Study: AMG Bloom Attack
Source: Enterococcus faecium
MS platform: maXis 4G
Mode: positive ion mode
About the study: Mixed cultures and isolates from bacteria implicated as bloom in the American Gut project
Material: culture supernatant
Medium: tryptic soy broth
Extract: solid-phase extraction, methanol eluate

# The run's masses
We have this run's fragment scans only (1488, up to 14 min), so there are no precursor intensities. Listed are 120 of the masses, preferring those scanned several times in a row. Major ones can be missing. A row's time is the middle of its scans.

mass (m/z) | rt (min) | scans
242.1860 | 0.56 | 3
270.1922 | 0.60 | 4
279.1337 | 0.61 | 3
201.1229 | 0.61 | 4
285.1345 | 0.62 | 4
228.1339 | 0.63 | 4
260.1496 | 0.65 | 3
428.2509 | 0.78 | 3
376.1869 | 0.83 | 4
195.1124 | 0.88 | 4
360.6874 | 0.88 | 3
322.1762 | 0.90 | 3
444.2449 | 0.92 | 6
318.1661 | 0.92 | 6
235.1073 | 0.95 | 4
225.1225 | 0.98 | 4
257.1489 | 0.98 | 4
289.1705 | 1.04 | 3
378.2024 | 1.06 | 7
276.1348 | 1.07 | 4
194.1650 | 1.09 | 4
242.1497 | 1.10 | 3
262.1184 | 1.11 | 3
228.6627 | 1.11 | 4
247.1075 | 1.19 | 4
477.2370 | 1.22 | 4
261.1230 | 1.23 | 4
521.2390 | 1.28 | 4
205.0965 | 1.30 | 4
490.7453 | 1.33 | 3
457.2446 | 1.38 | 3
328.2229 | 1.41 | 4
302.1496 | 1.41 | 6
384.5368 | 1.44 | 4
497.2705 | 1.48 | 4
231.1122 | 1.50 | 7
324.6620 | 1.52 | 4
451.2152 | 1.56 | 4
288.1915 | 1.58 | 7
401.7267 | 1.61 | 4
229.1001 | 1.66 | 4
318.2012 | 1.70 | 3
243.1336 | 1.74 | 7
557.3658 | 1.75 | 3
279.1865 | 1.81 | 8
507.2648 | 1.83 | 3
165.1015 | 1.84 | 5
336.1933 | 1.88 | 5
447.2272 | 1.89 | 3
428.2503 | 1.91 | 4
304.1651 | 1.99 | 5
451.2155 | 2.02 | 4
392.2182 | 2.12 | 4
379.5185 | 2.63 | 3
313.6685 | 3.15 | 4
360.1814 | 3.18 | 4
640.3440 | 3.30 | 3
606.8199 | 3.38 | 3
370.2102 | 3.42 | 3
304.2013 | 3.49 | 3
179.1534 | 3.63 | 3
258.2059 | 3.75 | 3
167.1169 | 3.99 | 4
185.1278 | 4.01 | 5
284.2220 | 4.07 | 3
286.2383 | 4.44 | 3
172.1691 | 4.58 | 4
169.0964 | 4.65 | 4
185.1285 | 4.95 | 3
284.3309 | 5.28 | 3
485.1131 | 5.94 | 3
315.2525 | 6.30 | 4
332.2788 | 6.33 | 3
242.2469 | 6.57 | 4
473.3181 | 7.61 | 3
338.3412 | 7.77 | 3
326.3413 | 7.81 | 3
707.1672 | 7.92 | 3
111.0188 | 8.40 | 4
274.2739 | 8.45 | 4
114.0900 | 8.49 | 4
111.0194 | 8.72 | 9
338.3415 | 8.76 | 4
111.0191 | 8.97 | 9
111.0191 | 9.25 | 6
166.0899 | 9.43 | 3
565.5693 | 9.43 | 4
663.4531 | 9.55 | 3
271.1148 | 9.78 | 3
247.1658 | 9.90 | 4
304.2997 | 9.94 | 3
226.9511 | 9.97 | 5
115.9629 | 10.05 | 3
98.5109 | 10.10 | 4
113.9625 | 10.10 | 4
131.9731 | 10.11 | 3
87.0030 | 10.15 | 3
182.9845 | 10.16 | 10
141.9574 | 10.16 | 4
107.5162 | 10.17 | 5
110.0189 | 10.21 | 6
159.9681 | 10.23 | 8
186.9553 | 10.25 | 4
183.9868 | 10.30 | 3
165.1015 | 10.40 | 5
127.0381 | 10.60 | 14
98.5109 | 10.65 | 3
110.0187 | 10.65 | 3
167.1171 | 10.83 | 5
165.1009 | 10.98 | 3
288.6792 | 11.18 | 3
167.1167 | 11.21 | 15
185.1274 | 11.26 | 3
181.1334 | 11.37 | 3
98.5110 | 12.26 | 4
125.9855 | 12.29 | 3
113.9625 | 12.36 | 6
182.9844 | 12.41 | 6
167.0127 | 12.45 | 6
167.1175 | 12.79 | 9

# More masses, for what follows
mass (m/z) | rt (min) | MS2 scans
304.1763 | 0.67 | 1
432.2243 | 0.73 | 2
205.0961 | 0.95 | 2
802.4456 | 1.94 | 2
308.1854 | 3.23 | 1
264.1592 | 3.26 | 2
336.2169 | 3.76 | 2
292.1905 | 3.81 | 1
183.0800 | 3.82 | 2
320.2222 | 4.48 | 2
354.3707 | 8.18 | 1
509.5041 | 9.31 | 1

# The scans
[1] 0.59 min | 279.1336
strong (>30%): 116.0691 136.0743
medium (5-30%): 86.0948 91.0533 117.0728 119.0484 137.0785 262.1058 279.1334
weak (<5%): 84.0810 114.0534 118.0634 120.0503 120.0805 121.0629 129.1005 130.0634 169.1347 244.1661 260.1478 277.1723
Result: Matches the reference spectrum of tyrosyl-proline. Formula C14H18N2O4, ion [M+H]+, structure NC(Cc1ccc(O)cc1)C(=O)N1CCCC1C(=O)O. Class: Organic acids and derivatives / Carboxylic acids and derivatives.
Assigned peaks:
m/z 84.0810 C5H10N+ (loss of C9H9NO4)
m/z 86.0948 C5H12N+ (loss of C9H7NO4)
m/z 91.0533 C7H7+ benzyl/tropylium
m/z 114.0534 C5H8NO2+ (piece *N1CCCC1C(=O)O)
m/z 116.0691 C5H10NO2+ (piece *N1CCCC1C(=O)O)
m/z 119.0484 C8H7O+ (loss of C6H12N2O3)
m/z 120.0805 C8H10N+ phenylalanine immonium
m/z 136.0743 C8H10NO+ tyrosine immonium
m/z 262.1058 C14H16NO4+ (loss of NH3)
m/z 279.1334 C14H19N2O4+ precursor

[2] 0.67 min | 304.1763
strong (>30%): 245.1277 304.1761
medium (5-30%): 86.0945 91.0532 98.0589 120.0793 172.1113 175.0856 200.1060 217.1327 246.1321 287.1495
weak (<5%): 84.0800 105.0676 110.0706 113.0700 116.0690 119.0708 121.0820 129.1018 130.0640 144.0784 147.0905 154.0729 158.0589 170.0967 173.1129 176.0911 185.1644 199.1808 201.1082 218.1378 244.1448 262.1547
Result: [M+H]+ of C15H21N5O2; probably N=C(N)NCCCC1NC(=O)C(Cc2ccccc2)NC1=O or a near isomer. Confidence 0.78. Likely class: Carboxylic acids and derivatives.
Assigned peaks:
m/z 84.0800 C5H10N+
m/z 91.0532 C7H7+
m/z 98.0589 C5H8NO+
m/z 120.0793 C8H10N+ (loss of C7H12N4O2)
m/z 130.0640 C9H8N+ (loss of C6H14N4O2)
m/z 172.1113 C12H14N+ (loss of C3H8N4O2)
m/z 175.0856 C10H11N2O+ (loss of C5H11N3O)
m/z 200.1060 C13H14NO+ (loss of C2H8N4O)
m/z 217.1327 C13H17N2O+ (loss of C2H5N3O)
m/z 245.1277 C14H17N2O2+ (loss of CH5N3)
m/z 287.1495 C15H19N4O2+ (loss of NH3)
m/z 304.1761 C15H22N5O2+ precursor

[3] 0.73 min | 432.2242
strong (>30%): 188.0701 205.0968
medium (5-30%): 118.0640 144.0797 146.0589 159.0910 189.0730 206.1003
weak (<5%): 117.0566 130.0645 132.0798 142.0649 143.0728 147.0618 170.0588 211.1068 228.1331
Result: [M+H]+ of C21H29N5O5; a weak lead is CC(C)CC(NC(=O)C(N)CC(N)=O)C(=O)NC(Cc1c[nH]c2ccccc12)C(=O)O or something close to it. Confidence 0.52. Likely class: Polypeptides.
Assigned peaks:
m/z 118.0640 C8H8N+
m/z 144.0797 C10H10N+
m/z 146.0589 C9H8NO+
m/z 159.0910 C10H11N2+
m/z 188.0701 C11H10NO2+
m/z 211.1068 C10H15N2O3+
Structure candidates for C21H29N5O5 [M+H]+, most likely first:
CC(C)CC(NC(=O)C(N)CC(N)=O)C(=O)NC(Cc1c[nH]c2ccccc12)C(=O)O, p=0.23
CCC(C)C(NC(=O)C(N)CC(N)=O)C(=O)NC(Cc1c[nH]c2ccccc12)C(=O)O, p=0.07
none of these, p=0.70

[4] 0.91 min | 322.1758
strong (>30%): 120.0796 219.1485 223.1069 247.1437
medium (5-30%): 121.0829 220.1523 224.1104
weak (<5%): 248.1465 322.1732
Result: [M+H]+ of C16H23N3O4; probably Val-Phe-Gly, CC(C)C(N)C(=O)NC(Cc1ccccc1)C(=O)NCC(=O)O or a near isomer. Confidence 0.79. Likely class: Polypeptides.
Assigned peaks:
m/z 120.0796 C8H10N+
m/z 219.1485 C13H19N2O+ (loss of C3H5NO3)
m/z 223.1069 C11H15N2O3+ (loss of C5H9NO)

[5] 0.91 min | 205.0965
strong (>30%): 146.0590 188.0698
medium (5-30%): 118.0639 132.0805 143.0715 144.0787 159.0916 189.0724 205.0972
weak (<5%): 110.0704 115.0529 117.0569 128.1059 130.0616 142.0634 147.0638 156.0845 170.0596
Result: Putatively Tryptophan (C11H12N2O2, [M+H]+): NC(Cc1c[nH]c2ccccc12)C(=O)O The spectrum does not separate it from O=C(O)CNCc1c[nH]c2ccccc12. (Organoheterocyclic compounds / Indoles and derivatives).
Assigned peaks:
m/z 115.0529 C9H7+ (loss of C2H6N2O2)
m/z 118.0639 C8H8N+ (loss of C3H5NO2)
m/z 132.0805 C9H10N+ (loss of C2H3NO2)
m/z 142.0634 C10H8N+ (loss of CH5NO2)
m/z 146.0590 C9H8NO+ (loss of C2H5NO)
m/z 170.0596 C11H8NO+ (loss of H2O + NH3)
m/z 188.0698 C11H10NO2+ (loss of NH3)
m/z 205.0972 C11H13N2O2+ precursor

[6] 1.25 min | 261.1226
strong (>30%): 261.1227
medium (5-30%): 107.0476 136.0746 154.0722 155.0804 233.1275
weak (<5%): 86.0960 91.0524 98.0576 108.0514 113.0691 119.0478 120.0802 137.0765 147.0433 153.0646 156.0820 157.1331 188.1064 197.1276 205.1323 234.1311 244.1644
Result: C14H16N2O3, [M+H]+: cyclo(tyrosyl-prolyl) or an isomer (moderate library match). O=C1C(Cc2ccc(O)cc2)N=C(O)C2CCCN12. (Carboxylic acids and derivatives).
Assigned peaks:
m/z 107.0476 C7H7O+ (loss of C7H10N2O2)
m/z 119.0478 C8H7O+ (loss of C6H10N2O2)
m/z 136.0746 C8H10NO+ (loss of C6H7NO2)
m/z 147.0433 C9H7O2+ (loss of C5H10N2O)
m/z 153.0646 C7H9N2O2+ (loss of C7H8O)
m/z 154.0722 C7H10N2O2+•
m/z 155.0804 C7H11N2O2+ (loss of C7H6O)
m/z 188.1064 C12H14NO+ (loss of C2H3NO2)
m/z 233.1275 C13H17N2O2+ (loss of CO)
m/z 261.1227 C14H17N2O3+ precursor

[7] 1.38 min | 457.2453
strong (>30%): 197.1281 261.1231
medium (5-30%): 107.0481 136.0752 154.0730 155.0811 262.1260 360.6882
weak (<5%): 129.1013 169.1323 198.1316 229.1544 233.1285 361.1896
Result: [M+H]+ of C24H32N4O5; a weak lead is Mabetailiamide, CC(C)C1NC(=O)C2CCCN2C(=O)C(Cc2ccc(O)cc2)NC(=O)C2CCCN2C1=O or something close to it. Confidence 0.59. Likely class: Carboxylic acids and derivatives.
Assigned peaks:
m/z 107.0481 C7H7O+
m/z 136.0752 C8H10NO+
m/z 155.0811 C7H11N2O2+
m/z 197.1281 C10H17N2O2+
m/z 261.1231 C17H15N3+•

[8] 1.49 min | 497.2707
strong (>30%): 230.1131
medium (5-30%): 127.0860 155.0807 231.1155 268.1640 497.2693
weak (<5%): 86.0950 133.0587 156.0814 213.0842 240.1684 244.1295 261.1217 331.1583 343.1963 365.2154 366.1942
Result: [M+H]+ of C22H36N6O7; a weak lead is CCC(C)C(NC(=O)C1CCCN1C(=O)CN)C(=O)N1CCCC1C(=O)NC(CC(N)=O)C(=O)O or something close to it. Confidence 0.52. Likely class: Polypeptides.
Assigned peaks:
m/z 127.0860 C6H11N2O+
m/z 155.0807 C7H11N2O2+
m/z 268.1640 C13H22N3O3+

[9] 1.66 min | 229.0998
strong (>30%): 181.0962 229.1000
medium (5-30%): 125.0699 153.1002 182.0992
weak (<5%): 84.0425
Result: [M+H]+ of C10H16N2O2S; a weak lead is cyclo(methionylpropyl), CSCCC1NC(=O)C2CCCN2C1=O or something close to it. Confidence 0.60.
Assigned peaks:
m/z 125.0699 C6H9N2O+ (loss of C4H8OS)
m/z 153.1002 C8H13N2O+ (loss of C2H4OS)
m/z 181.0962 C9H13N2O2+ (loss of CH4S)
m/z 229.1000 C10H17N2O2S+ precursor

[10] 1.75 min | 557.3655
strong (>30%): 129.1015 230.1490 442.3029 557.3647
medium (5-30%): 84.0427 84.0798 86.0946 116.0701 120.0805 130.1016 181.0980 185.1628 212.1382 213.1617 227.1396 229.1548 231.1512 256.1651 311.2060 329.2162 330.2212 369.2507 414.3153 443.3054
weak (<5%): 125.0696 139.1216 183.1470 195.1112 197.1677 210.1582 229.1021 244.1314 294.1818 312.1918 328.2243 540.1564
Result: [M+H]+ of C26H48N6O7; a weak lead is CCC(C)C(NC(=O)C(NC(=O)C(CCCCN)NC(=O)C(N)C(C)O)C(C)C)C(=O)N1CCCC1C(=O)O or something close to it. Confidence 0.51.
Assigned peaks:
m/z 84.0798 C5H10N+
m/z 116.0701 C5H10NO2+
m/z 120.0805 C8H10N+
m/z 129.1015 C6H13N2O+
m/z 139.1216 C8H15N2+
m/z 183.1470 C10H19N2O+
m/z 185.1628 C10H21N2O+
m/z 195.1112 C10H15N2O2+
m/z 210.1582 C11H20N3O+
m/z 212.1382 C10H18N3O2+
m/z 213.1617 C16H21+
m/z 229.1548 C14H19N3+•
m/z 230.1490 C10H20N3O3+
m/z 244.1314 C15H18NO2+
m/z 311.2060 C15H27N4O3+
m/z 329.2162 C15H29N4O4+
m/z 369.2507 C23H33N2O2+
m/z 557.3647 C26H49N6O7+ precursor
Structure candidates for C26H48N6O7 [M+H]+, most likely first:
CCC(C)C(NC(=O)C(NC(=O)C(CCCCN)NC(=O)C(N)C(C)O)C(C)C)C(=O)N1CCCC1C(=O)O, p=0.16
none of these, p=0.84

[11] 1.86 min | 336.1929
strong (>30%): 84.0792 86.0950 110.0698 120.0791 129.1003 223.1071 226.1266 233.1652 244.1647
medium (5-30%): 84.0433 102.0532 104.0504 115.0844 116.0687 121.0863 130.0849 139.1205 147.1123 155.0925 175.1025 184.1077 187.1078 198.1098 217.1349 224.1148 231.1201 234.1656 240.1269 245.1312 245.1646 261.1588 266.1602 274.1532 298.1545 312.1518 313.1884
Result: [M+H]+ of C17H25N3O4; a weak lead is Leu-Phe-Gly, CC(C)CC(N)C(=O)NC(Cc1ccccc1)C(=O)NCC(=O)O or something close to it. Confidence 0.51. Likely class: Polypeptides. A better scan would help confirm this.
Assigned peaks:
m/z 84.0433 C4H6NO+
m/z 86.0950 C5H12N+
m/z 110.0698 C5H8N3+
m/z 120.0791 C8H10N+
m/z 130.0849 C6H12NO2+
m/z 147.1123 C6H15N2O2+ (loss of C11H11NO2)
m/z 223.1071 C11H15N2O3+ (loss of C6H11NO)
m/z 244.1647 C11H22N3O3+ (loss of C6H4O)
m/z 261.1588 C15H21N2O2+ (loss of C2H5NO2)
m/z 266.1602 C14H22N2O3+•
m/z 274.1532 C15H20N3O2+ (loss of C2H6O2)
Structure candidates for C17H25N3O4 [M+H]+, most likely first:
Leu-Phe-Gly, CC(C)CC(N)C(=O)NC(Cc1ccccc1)C(=O)NCC(=O)O, p=0.31
Ile-Phe-Gly, CCC(C)C(N)C(=O)NC(Cc1ccccc1)C(=O)NCC(=O)O, p=0.05
none of these, p=0.64

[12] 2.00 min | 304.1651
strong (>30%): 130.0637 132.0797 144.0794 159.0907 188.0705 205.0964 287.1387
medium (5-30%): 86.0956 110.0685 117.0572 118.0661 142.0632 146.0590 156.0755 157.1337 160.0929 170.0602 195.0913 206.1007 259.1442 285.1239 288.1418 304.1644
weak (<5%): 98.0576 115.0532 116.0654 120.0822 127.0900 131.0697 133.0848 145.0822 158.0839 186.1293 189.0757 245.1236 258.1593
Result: [M+H]+ of C16H21N3O3; a weak lead is tryptophylvaline, CC(C)C(NC(=O)C(N)Cc1c[nH]c2ccccc12)C(=O)O or something close to it. Confidence 0.56. Likely class: Carboxylic acids and derivatives.
Assigned peaks:
m/z 86.0956 C5H12N+
m/z 115.0532 C9H7+ (loss of C7H15N3O3)
m/z 130.0637 C9H8N+ (loss of C7H14N2O3)
m/z 132.0797 C9H10N+ (loss of C7H12N2O3)
m/z 142.0632 C10H8N+ (loss of C6H14N2O3)
m/z 144.0794 C10H10N+ (loss of C6H12N2O3)
m/z 146.0590 C9H8NO+ (loss of C7H14N2O2)
m/z 156.0755 C6H10N3O2+ (loss of C10H12O)
m/z 159.0907 C10H11N2+ (loss of C6H11NO3)
m/z 195.0913 C13H11N2+
m/z 205.0964 C11H13N2O2+ (loss of C5H9NO)
m/z 304.1644 C16H22N3O3+ precursor

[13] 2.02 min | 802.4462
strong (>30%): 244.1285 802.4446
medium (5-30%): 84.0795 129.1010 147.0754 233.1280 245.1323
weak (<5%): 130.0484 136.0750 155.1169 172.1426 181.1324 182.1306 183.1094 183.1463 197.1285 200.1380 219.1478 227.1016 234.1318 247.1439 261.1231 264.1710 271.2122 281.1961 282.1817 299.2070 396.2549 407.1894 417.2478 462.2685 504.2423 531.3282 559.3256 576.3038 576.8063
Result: [M+H]+ of C38H59N9O10; a weak lead is CC(NC(=O)C(N)CCCCN)C(=O)NC(C(=O)N1CCCC1C(=O)NC(Cc1ccc(O)cc1)C(=O)N1CCCC1C(=O)NC(CCC(N)=O)C(=O)O)C(C)C or something close to it. Confidence 0.56. Likely class: Carboxylic acids and derivatives.
Assigned peaks:
m/z 84.0795 C5H10N+
m/z 129.1010 C6H13N2O+
m/z 130.0484 C5H8NO3+
m/z 136.0750 C8H10NO+
m/z 147.0754 C5H11N2O3+
m/z 181.1324 C10H17N2O+
m/z 200.1380 C9H18N3O2+
m/z 233.1280 C13H17N2O2+
m/z 281.1961 C14H25N4O2+
m/z 504.2423 C24H34N5O7+
m/z 802.4446 C38H60N9O10+ precursor

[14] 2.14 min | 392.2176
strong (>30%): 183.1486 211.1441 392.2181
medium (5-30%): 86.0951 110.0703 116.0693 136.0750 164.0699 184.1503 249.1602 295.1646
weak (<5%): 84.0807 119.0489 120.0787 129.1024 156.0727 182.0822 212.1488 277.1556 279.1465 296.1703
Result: [M+H]+ of C20H29N3O5; a weak lead is Pro-Leu-Tyr, CC(C)CC(NC(=O)C1CCCN1)C(=O)NC(Cc1ccc(O)cc1)C(=O)O or something close to it. Confidence 0.51.
Assigned peaks:
m/z 86.0951 C5H12N+
m/z 110.0703 C5H8N3+
m/z 116.0693 C5H10NO2+
m/z 136.0750 C8H10NO+
m/z 164.0699 C9H10NO2+
m/z 183.1486 C10H19N2O+
m/z 279.1465 C18H19N2O+
m/z 295.1646 C15H23N2O4+ (loss of C5H7NO)
m/z 392.2181 C20H30N3O5+ precursor
Structure candidates for C20H29N3O5 [M+H]+, most likely first:
Pro-Leu-Tyr, CC(C)CC(NC(=O)C1CCCN1)C(=O)NC(Cc1ccc(O)cc1)C(=O)O, p=0.14
Pro-Ile-Tyr, CCC(C)C(NC(=O)C1CCCN1)C(=O)NC(Cc1ccc(O)cc1)C(=O)O, p=0.07
none of these, p=0.79

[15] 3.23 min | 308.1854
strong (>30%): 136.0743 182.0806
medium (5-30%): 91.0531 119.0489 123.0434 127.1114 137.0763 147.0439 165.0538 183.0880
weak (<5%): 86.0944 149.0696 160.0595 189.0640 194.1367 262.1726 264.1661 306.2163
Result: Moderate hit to Tyr-C8:0, CCCCCCCC(=O)NC(Cc1ccc(O)cc1)C(=O)O; C17H25NO4 as [M+H]+. The formula is firmer than the structure. Belongs to Organic acids and derivatives > Carboxylic acids and derivatives.
Assigned peaks:
m/z 91.0531 C7H7+
m/z 119.0489 C8H7O+ (loss of C9H19NO3)
m/z 123.0434 C7H7O2+ (loss of C10H19NO2)
m/z 127.1114 C8H15O+ (loss of C9H11NO3)
m/z 136.0743 C8H10NO+ (loss of C9H16O3)
m/z 147.0439 C9H7O2+ (loss of C8H19NO2)
m/z 165.0538 C9H9O3+ (loss of C8H17NO)
m/z 182.0806 C9H12NO3+ (loss of C8H14O)

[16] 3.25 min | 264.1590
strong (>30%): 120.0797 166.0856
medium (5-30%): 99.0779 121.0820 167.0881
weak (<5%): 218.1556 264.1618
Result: Neutral formula C15H21NO3 ([M+H]+); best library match Phe-C6:0, SMILES CCCCCC(=O)NC(Cc1ccccc1)C(=O)O.
Assigned peaks:
m/z 120.0797 C8H10N+ phenylalanine immonium
m/z 166.0856 C9H12NO2+ (piece *NC(Cc1ccccc1)C(=O)O)

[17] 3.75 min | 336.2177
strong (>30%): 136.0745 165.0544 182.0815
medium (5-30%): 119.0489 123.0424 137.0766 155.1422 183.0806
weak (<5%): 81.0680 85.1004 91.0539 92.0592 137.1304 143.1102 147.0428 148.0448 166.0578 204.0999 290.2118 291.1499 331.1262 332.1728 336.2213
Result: Neutral formula C19H29NO4 ([M+H]+); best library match C10:0 N-Acyl Tyrosine, SMILES CCCCCCCCCC(=O)NC(Cc1ccc(O)cc1)C(=O)O. Compound class: Organic acids and derivatives > Carboxylic acids and derivatives.
Assigned peaks:
m/z 85.1004 C6H13+ (piece *CCCCCC)
m/z 91.0539 C7H7+ benzyl/tropylium
m/z 119.0489 C8H7O+
m/z 123.0424 C7H7O2+
m/z 136.0745 C8H10NO+ tyrosine immonium
m/z 147.0428 C9H7O2+ (loss of C10H23NO2)
m/z 155.1422 C10H19O+ (piece *C(=O)CCCCCCCCC)
m/z 165.0544 C9H9O3+ (piece *C(Cc1ccc(O)cc1)C(=O)O)

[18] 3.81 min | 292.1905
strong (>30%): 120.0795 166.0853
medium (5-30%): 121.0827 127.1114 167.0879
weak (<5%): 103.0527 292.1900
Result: [M+H]+ of Phe-C8:0 (C17H25NO3); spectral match. CCCCCCCC(=O)NC(Cc1ccccc1)C(=O)O.
Assigned peaks:
m/z 103.0527 C8H7+ (loss of C9H19NO3)
m/z 120.0795 C8H10N+ phenylalanine immonium
m/z 127.1114 C8H15O+ (piece *C(=O)CCCCCCC)
m/z 166.0853 C9H12NO2+ (piece *NC(Cc1ccccc1)C(=O)O)
m/z 292.1900 C17H26NO3+ precursor

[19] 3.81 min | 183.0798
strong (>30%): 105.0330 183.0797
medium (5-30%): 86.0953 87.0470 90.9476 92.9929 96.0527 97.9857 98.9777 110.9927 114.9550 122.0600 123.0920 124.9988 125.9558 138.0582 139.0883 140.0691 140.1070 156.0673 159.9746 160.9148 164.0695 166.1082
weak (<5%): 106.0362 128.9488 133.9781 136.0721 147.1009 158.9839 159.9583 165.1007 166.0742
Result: Tentatively Benzophenone, O=C(c1ccccc1)c1ccccc1 (C13H10O, [M+H]+). Confidence 0.61. Likely class: Benzene and substituted derivatives.
Assigned peaks:
m/z 105.0330 C7H5O+ (loss of C6H6)
m/z 183.0797 C13H11O+ precursor
Structure candidates for C13H10O [M+H]+, most likely first:
Benzophenone, O=C(c1ccccc1)c1ccccc1, p=0.61
none of these, p=0.39

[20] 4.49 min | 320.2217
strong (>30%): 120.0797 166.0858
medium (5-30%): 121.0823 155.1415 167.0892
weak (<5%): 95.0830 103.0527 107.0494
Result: [M+H]+ of Phe-C10:0 (C19H29NO3); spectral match. CCCCCCCCCC(=O)NC(Cc1ccccc1)C(=O)O.
Assigned peaks:
m/z 103.0527 C8H7+
m/z 120.0797 C8H10N+ phenylalanine immonium
m/z 155.1415 C10H19O+ (piece *C(=O)CCCCCCCCC)
m/z 166.0858 C9H12NO2+ (piece *NC(Cc1ccccc1)C(=O)O)

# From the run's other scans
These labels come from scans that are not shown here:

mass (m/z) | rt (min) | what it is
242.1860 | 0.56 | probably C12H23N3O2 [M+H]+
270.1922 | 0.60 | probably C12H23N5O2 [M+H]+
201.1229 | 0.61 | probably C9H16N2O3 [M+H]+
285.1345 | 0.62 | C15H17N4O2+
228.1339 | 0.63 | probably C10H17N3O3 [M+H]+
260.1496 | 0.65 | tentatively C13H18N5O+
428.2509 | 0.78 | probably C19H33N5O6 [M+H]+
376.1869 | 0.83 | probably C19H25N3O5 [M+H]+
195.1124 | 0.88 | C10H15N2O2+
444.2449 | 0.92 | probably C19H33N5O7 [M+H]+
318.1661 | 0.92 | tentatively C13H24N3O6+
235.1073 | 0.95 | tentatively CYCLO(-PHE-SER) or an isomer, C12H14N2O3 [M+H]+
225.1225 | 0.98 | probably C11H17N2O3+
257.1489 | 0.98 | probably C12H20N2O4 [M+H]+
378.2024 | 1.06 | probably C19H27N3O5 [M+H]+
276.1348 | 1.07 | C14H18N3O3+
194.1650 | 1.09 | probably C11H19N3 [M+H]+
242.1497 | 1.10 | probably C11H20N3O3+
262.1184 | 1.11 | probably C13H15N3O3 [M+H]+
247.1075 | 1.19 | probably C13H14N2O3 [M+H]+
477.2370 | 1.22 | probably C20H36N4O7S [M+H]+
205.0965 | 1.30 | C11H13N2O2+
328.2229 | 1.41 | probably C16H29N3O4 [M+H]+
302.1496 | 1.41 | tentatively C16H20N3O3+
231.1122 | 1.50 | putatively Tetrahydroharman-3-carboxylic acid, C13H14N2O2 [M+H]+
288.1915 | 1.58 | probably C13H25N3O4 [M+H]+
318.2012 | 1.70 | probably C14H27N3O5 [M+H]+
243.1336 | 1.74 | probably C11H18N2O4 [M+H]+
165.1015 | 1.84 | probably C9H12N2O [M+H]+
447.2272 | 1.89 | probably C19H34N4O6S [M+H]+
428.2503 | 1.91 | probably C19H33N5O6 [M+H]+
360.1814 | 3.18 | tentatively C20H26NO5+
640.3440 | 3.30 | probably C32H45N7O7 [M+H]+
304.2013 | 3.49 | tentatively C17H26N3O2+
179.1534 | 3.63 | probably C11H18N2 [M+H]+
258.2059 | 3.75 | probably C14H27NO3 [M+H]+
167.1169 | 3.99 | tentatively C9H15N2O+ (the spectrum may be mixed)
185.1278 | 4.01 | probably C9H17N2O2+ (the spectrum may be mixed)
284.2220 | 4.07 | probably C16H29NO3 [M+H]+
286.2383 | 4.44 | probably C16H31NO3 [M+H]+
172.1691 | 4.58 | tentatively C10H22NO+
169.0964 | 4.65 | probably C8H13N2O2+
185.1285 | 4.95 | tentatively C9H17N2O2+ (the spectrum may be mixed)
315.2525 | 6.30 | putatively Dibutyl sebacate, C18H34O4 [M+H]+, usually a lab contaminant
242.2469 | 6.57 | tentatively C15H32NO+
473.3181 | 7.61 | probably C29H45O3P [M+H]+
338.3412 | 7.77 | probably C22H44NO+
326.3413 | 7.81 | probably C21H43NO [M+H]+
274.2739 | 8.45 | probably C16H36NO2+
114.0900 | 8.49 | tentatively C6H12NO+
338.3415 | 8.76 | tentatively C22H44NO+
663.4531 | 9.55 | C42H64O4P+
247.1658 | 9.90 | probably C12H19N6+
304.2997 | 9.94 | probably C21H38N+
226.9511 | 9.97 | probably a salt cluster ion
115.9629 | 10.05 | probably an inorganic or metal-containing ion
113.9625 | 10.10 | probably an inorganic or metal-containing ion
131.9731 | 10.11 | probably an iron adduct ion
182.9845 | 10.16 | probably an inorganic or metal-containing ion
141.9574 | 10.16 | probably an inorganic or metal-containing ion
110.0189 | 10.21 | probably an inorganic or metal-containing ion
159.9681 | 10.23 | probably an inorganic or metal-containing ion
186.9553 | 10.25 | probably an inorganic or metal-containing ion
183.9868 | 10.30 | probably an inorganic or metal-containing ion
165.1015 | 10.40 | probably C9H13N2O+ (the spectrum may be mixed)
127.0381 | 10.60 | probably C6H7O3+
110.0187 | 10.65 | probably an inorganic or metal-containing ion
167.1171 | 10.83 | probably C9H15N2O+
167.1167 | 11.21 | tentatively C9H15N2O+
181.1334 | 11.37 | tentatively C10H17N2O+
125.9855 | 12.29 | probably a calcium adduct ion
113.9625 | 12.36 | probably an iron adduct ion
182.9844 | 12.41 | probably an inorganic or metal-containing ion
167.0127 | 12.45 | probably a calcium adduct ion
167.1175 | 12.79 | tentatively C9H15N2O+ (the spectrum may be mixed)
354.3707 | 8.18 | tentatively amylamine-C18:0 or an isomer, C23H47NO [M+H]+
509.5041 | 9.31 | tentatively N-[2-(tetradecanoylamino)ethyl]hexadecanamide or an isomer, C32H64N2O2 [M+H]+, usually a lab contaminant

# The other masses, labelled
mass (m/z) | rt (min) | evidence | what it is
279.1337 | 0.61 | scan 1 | putatively tyrosyl-proline, C14H18N2O4 [M+H]+
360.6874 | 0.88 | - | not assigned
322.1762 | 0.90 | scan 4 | likely Val-Phe-Gly or an isomer, C16H23N3O4 [M+H]+
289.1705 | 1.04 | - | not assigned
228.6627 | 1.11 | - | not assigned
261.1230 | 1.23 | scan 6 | tentatively cyclo(tyrosyl-prolyl) or an isomer, C14H16N2O3 [M+H]+
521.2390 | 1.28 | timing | probably [2M+H]+ of the molecule that gives 261.1230 (tentatively cyclo(tyrosyl-prolyl) or an isomer)
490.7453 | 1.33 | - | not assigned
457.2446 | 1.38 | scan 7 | tentatively Mabetailiamide or an isomer, C24H32N4O5 [M+H]+
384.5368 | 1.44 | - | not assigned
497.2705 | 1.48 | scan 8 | tentatively CCC(C)C(NC(=O)C1CCCN1C(=O)CN)C(=O)N1CCCC1C(=O)NC(CC(N)=O)C(=O)O or an isomer, C22H36N6O7 [M+H]+
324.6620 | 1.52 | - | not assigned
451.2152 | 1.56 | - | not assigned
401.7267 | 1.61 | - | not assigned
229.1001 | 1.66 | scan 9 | tentatively cyclo(methionylpropyl) or an isomer, C10H16N2O2S [M+H]+
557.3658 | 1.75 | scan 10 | tentatively CCC(C)C(NC(=O)C(NC(=O)C(CCCCN)NC(=O)C(N)C(C)O)C(C)C)C(=O)N1CCCC1C(=O)O or an isomer, C26H48N6O7 [M+H]+
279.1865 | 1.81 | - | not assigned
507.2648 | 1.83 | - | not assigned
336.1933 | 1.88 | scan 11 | tentatively Leu-Phe-Gly or an isomer, C17H25N3O4 [M+H]+
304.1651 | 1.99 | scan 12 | tentatively tryptophylvaline or an isomer, C16H21N3O3 [M+H]+
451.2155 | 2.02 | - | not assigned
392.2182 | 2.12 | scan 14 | tentatively Pro-Leu-Tyr or an isomer, C20H29N3O5 [M+H]+
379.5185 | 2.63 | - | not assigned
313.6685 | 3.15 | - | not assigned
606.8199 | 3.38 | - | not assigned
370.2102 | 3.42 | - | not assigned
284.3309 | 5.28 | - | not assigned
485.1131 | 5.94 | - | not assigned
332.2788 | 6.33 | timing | probably [M+NH4]+ of the molecule that gives 315.2525 (putatively Dibutyl sebacate), usually a lab contaminant
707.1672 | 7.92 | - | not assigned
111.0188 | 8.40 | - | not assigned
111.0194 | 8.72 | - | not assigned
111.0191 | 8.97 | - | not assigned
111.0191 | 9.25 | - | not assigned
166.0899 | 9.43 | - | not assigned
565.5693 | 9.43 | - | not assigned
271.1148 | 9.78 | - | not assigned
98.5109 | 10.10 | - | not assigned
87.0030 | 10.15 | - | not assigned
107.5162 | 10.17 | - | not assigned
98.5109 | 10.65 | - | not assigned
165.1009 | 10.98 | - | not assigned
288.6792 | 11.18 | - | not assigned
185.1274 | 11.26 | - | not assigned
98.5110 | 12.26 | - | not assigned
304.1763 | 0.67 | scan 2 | likely N=C(N)NCCCC1NC(=O)C(Cc2ccccc2)NC1=O or an isomer, C15H21N5O2 [M+H]+
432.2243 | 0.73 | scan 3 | tentatively CC(C)CC(NC(=O)C(N)CC(N)=O)C(=O)NC(Cc1c[nH]c2ccccc12)C(=O)O or an isomer, C21H29N5O5 [M+H]+
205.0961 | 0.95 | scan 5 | putatively Tryptophan or an isomer, C11H12N2O2 [M+H]+
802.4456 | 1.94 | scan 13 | tentatively CC(NC(=O)C(N)CCCCN)C(=O)NC(C(=O)N1CCCC1C(=O)NC(Cc1ccc(O)cc1)C(=O)N1CCCC1C(=O)NC(CCC(N)=O)C(=O)O)C(C)C or an isomer, C38H59N9O10 [M+H]+
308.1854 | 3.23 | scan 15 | tentatively Tyr-C8:0 or an isomer, C17H25NO4 [M+H]+
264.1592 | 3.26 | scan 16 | putatively Phe-C6:0, C15H21NO3 [M+H]+
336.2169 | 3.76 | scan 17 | putatively C10:0 N-Acyl Tyrosine, C19H29NO4 [M+H]+
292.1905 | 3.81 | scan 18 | putatively Phe-C8:0, C17H25NO3 [M+H]+
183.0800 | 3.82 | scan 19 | tentatively Benzophenone, C13H10O [M+H]+, usually a lab contaminant
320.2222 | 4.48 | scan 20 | putatively Phe-C10:0, C19H29NO3 [M+H]+

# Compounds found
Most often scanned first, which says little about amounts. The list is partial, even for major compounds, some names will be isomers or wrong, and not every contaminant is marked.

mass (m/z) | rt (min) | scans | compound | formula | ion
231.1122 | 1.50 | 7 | putatively Tetrahydroharman-3-carboxylic acid | C13H14N2O2 | [M+H]+
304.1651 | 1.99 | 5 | tentatively tryptophylvaline or an isomer | C16H21N3O3 | [M+H]+
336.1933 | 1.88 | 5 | tentatively Leu-Phe-Gly or an isomer | C17H25N3O4 | [M+H]+
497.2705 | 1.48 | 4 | tentatively CCC(C)C(NC(=O)C1CCCN1C(=O)CN)C(=O)N1CCCC1C(=O)NC(CC(N)=O)C(=O)O or an isomer | C22H36N6O7 | [M+H]+
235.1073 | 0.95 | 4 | tentatively CYCLO(-PHE-SER) or an isomer | C12H14N2O3 | [M+H]+
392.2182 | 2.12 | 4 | tentatively Pro-Leu-Tyr or an isomer | C20H29N3O5 | [M+H]+
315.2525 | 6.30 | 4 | putatively Dibutyl sebacate, usually a lab contaminant | C18H34O4 | [M+H]+
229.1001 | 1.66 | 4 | tentatively cyclo(methionylpropyl) or an isomer | C10H16N2O2S | [M+H]+
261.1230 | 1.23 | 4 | tentatively cyclo(tyrosyl-prolyl) or an isomer | C14H16N2O3 | [M+H]+
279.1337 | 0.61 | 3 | putatively tyrosyl-proline | C14H18N2O4 | [M+H]+
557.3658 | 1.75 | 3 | tentatively CCC(C)C(NC(=O)C(NC(=O)C(CCCCN)NC(=O)C(N)C(C)O)C(C)C)C(=O)N1CCCC1C(=O)O or an isomer | C26H48N6O7 | [M+H]+
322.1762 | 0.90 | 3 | likely Val-Phe-Gly or an isomer | C16H23N3O4 | [M+H]+
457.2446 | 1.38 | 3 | tentatively Mabetailiamide or an isomer | C24H32N4O5 | [M+H]+
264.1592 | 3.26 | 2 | putatively Phe-C6:0 | C15H21NO3 | [M+H]+
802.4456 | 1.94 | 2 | tentatively CC(NC(=O)C(N)CCCCN)C(=O)NC(C(=O)N1CCCC1C(=O)NC(Cc1ccc(O)cc1)C(=O)N1CCCC1C(=O)NC(CCC(N)=O)C(=O)O)C(C)C or an isomer | C38H59N9O10 | [M+H]+
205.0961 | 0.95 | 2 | putatively Tryptophan or an isomer | C11H12N2O2 | [M+H]+
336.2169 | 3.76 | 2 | putatively C10:0 N-Acyl Tyrosine | C19H29NO4 | [M+H]+
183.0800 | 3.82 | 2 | tentatively Benzophenone, usually a lab contaminant | C13H10O | [M+H]+
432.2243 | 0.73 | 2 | tentatively CC(C)CC(NC(=O)C(N)CC(N)=O)C(=O)NC(Cc1c[nH]c2ccccc12)C(=O)O or an isomer | C21H29N5O5 | [M+H]+
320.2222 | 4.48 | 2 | putatively Phe-C10:0 | C19H29NO3 | [M+H]+
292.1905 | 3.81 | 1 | putatively Phe-C8:0 | C17H25NO3 | [M+H]+
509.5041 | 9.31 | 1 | tentatively N-[2-(tetradecanoylamino)ethyl]hexadecanamide or an isomer, usually a lab contaminant | C32H64N2O2 | [M+H]+
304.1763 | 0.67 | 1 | likely N=C(N)NCCCC1NC(=O)C(Cc2ccccc2)NC1=O or an isomer | C15H21N5O2 | [M+H]+
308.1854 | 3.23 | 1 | tentatively Tyr-C8:0 or an isomer | C17H25NO4 | [M+H]+
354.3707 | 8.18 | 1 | tentatively amylamine-C18:0 or an isomer | C23H47NO | [M+H]+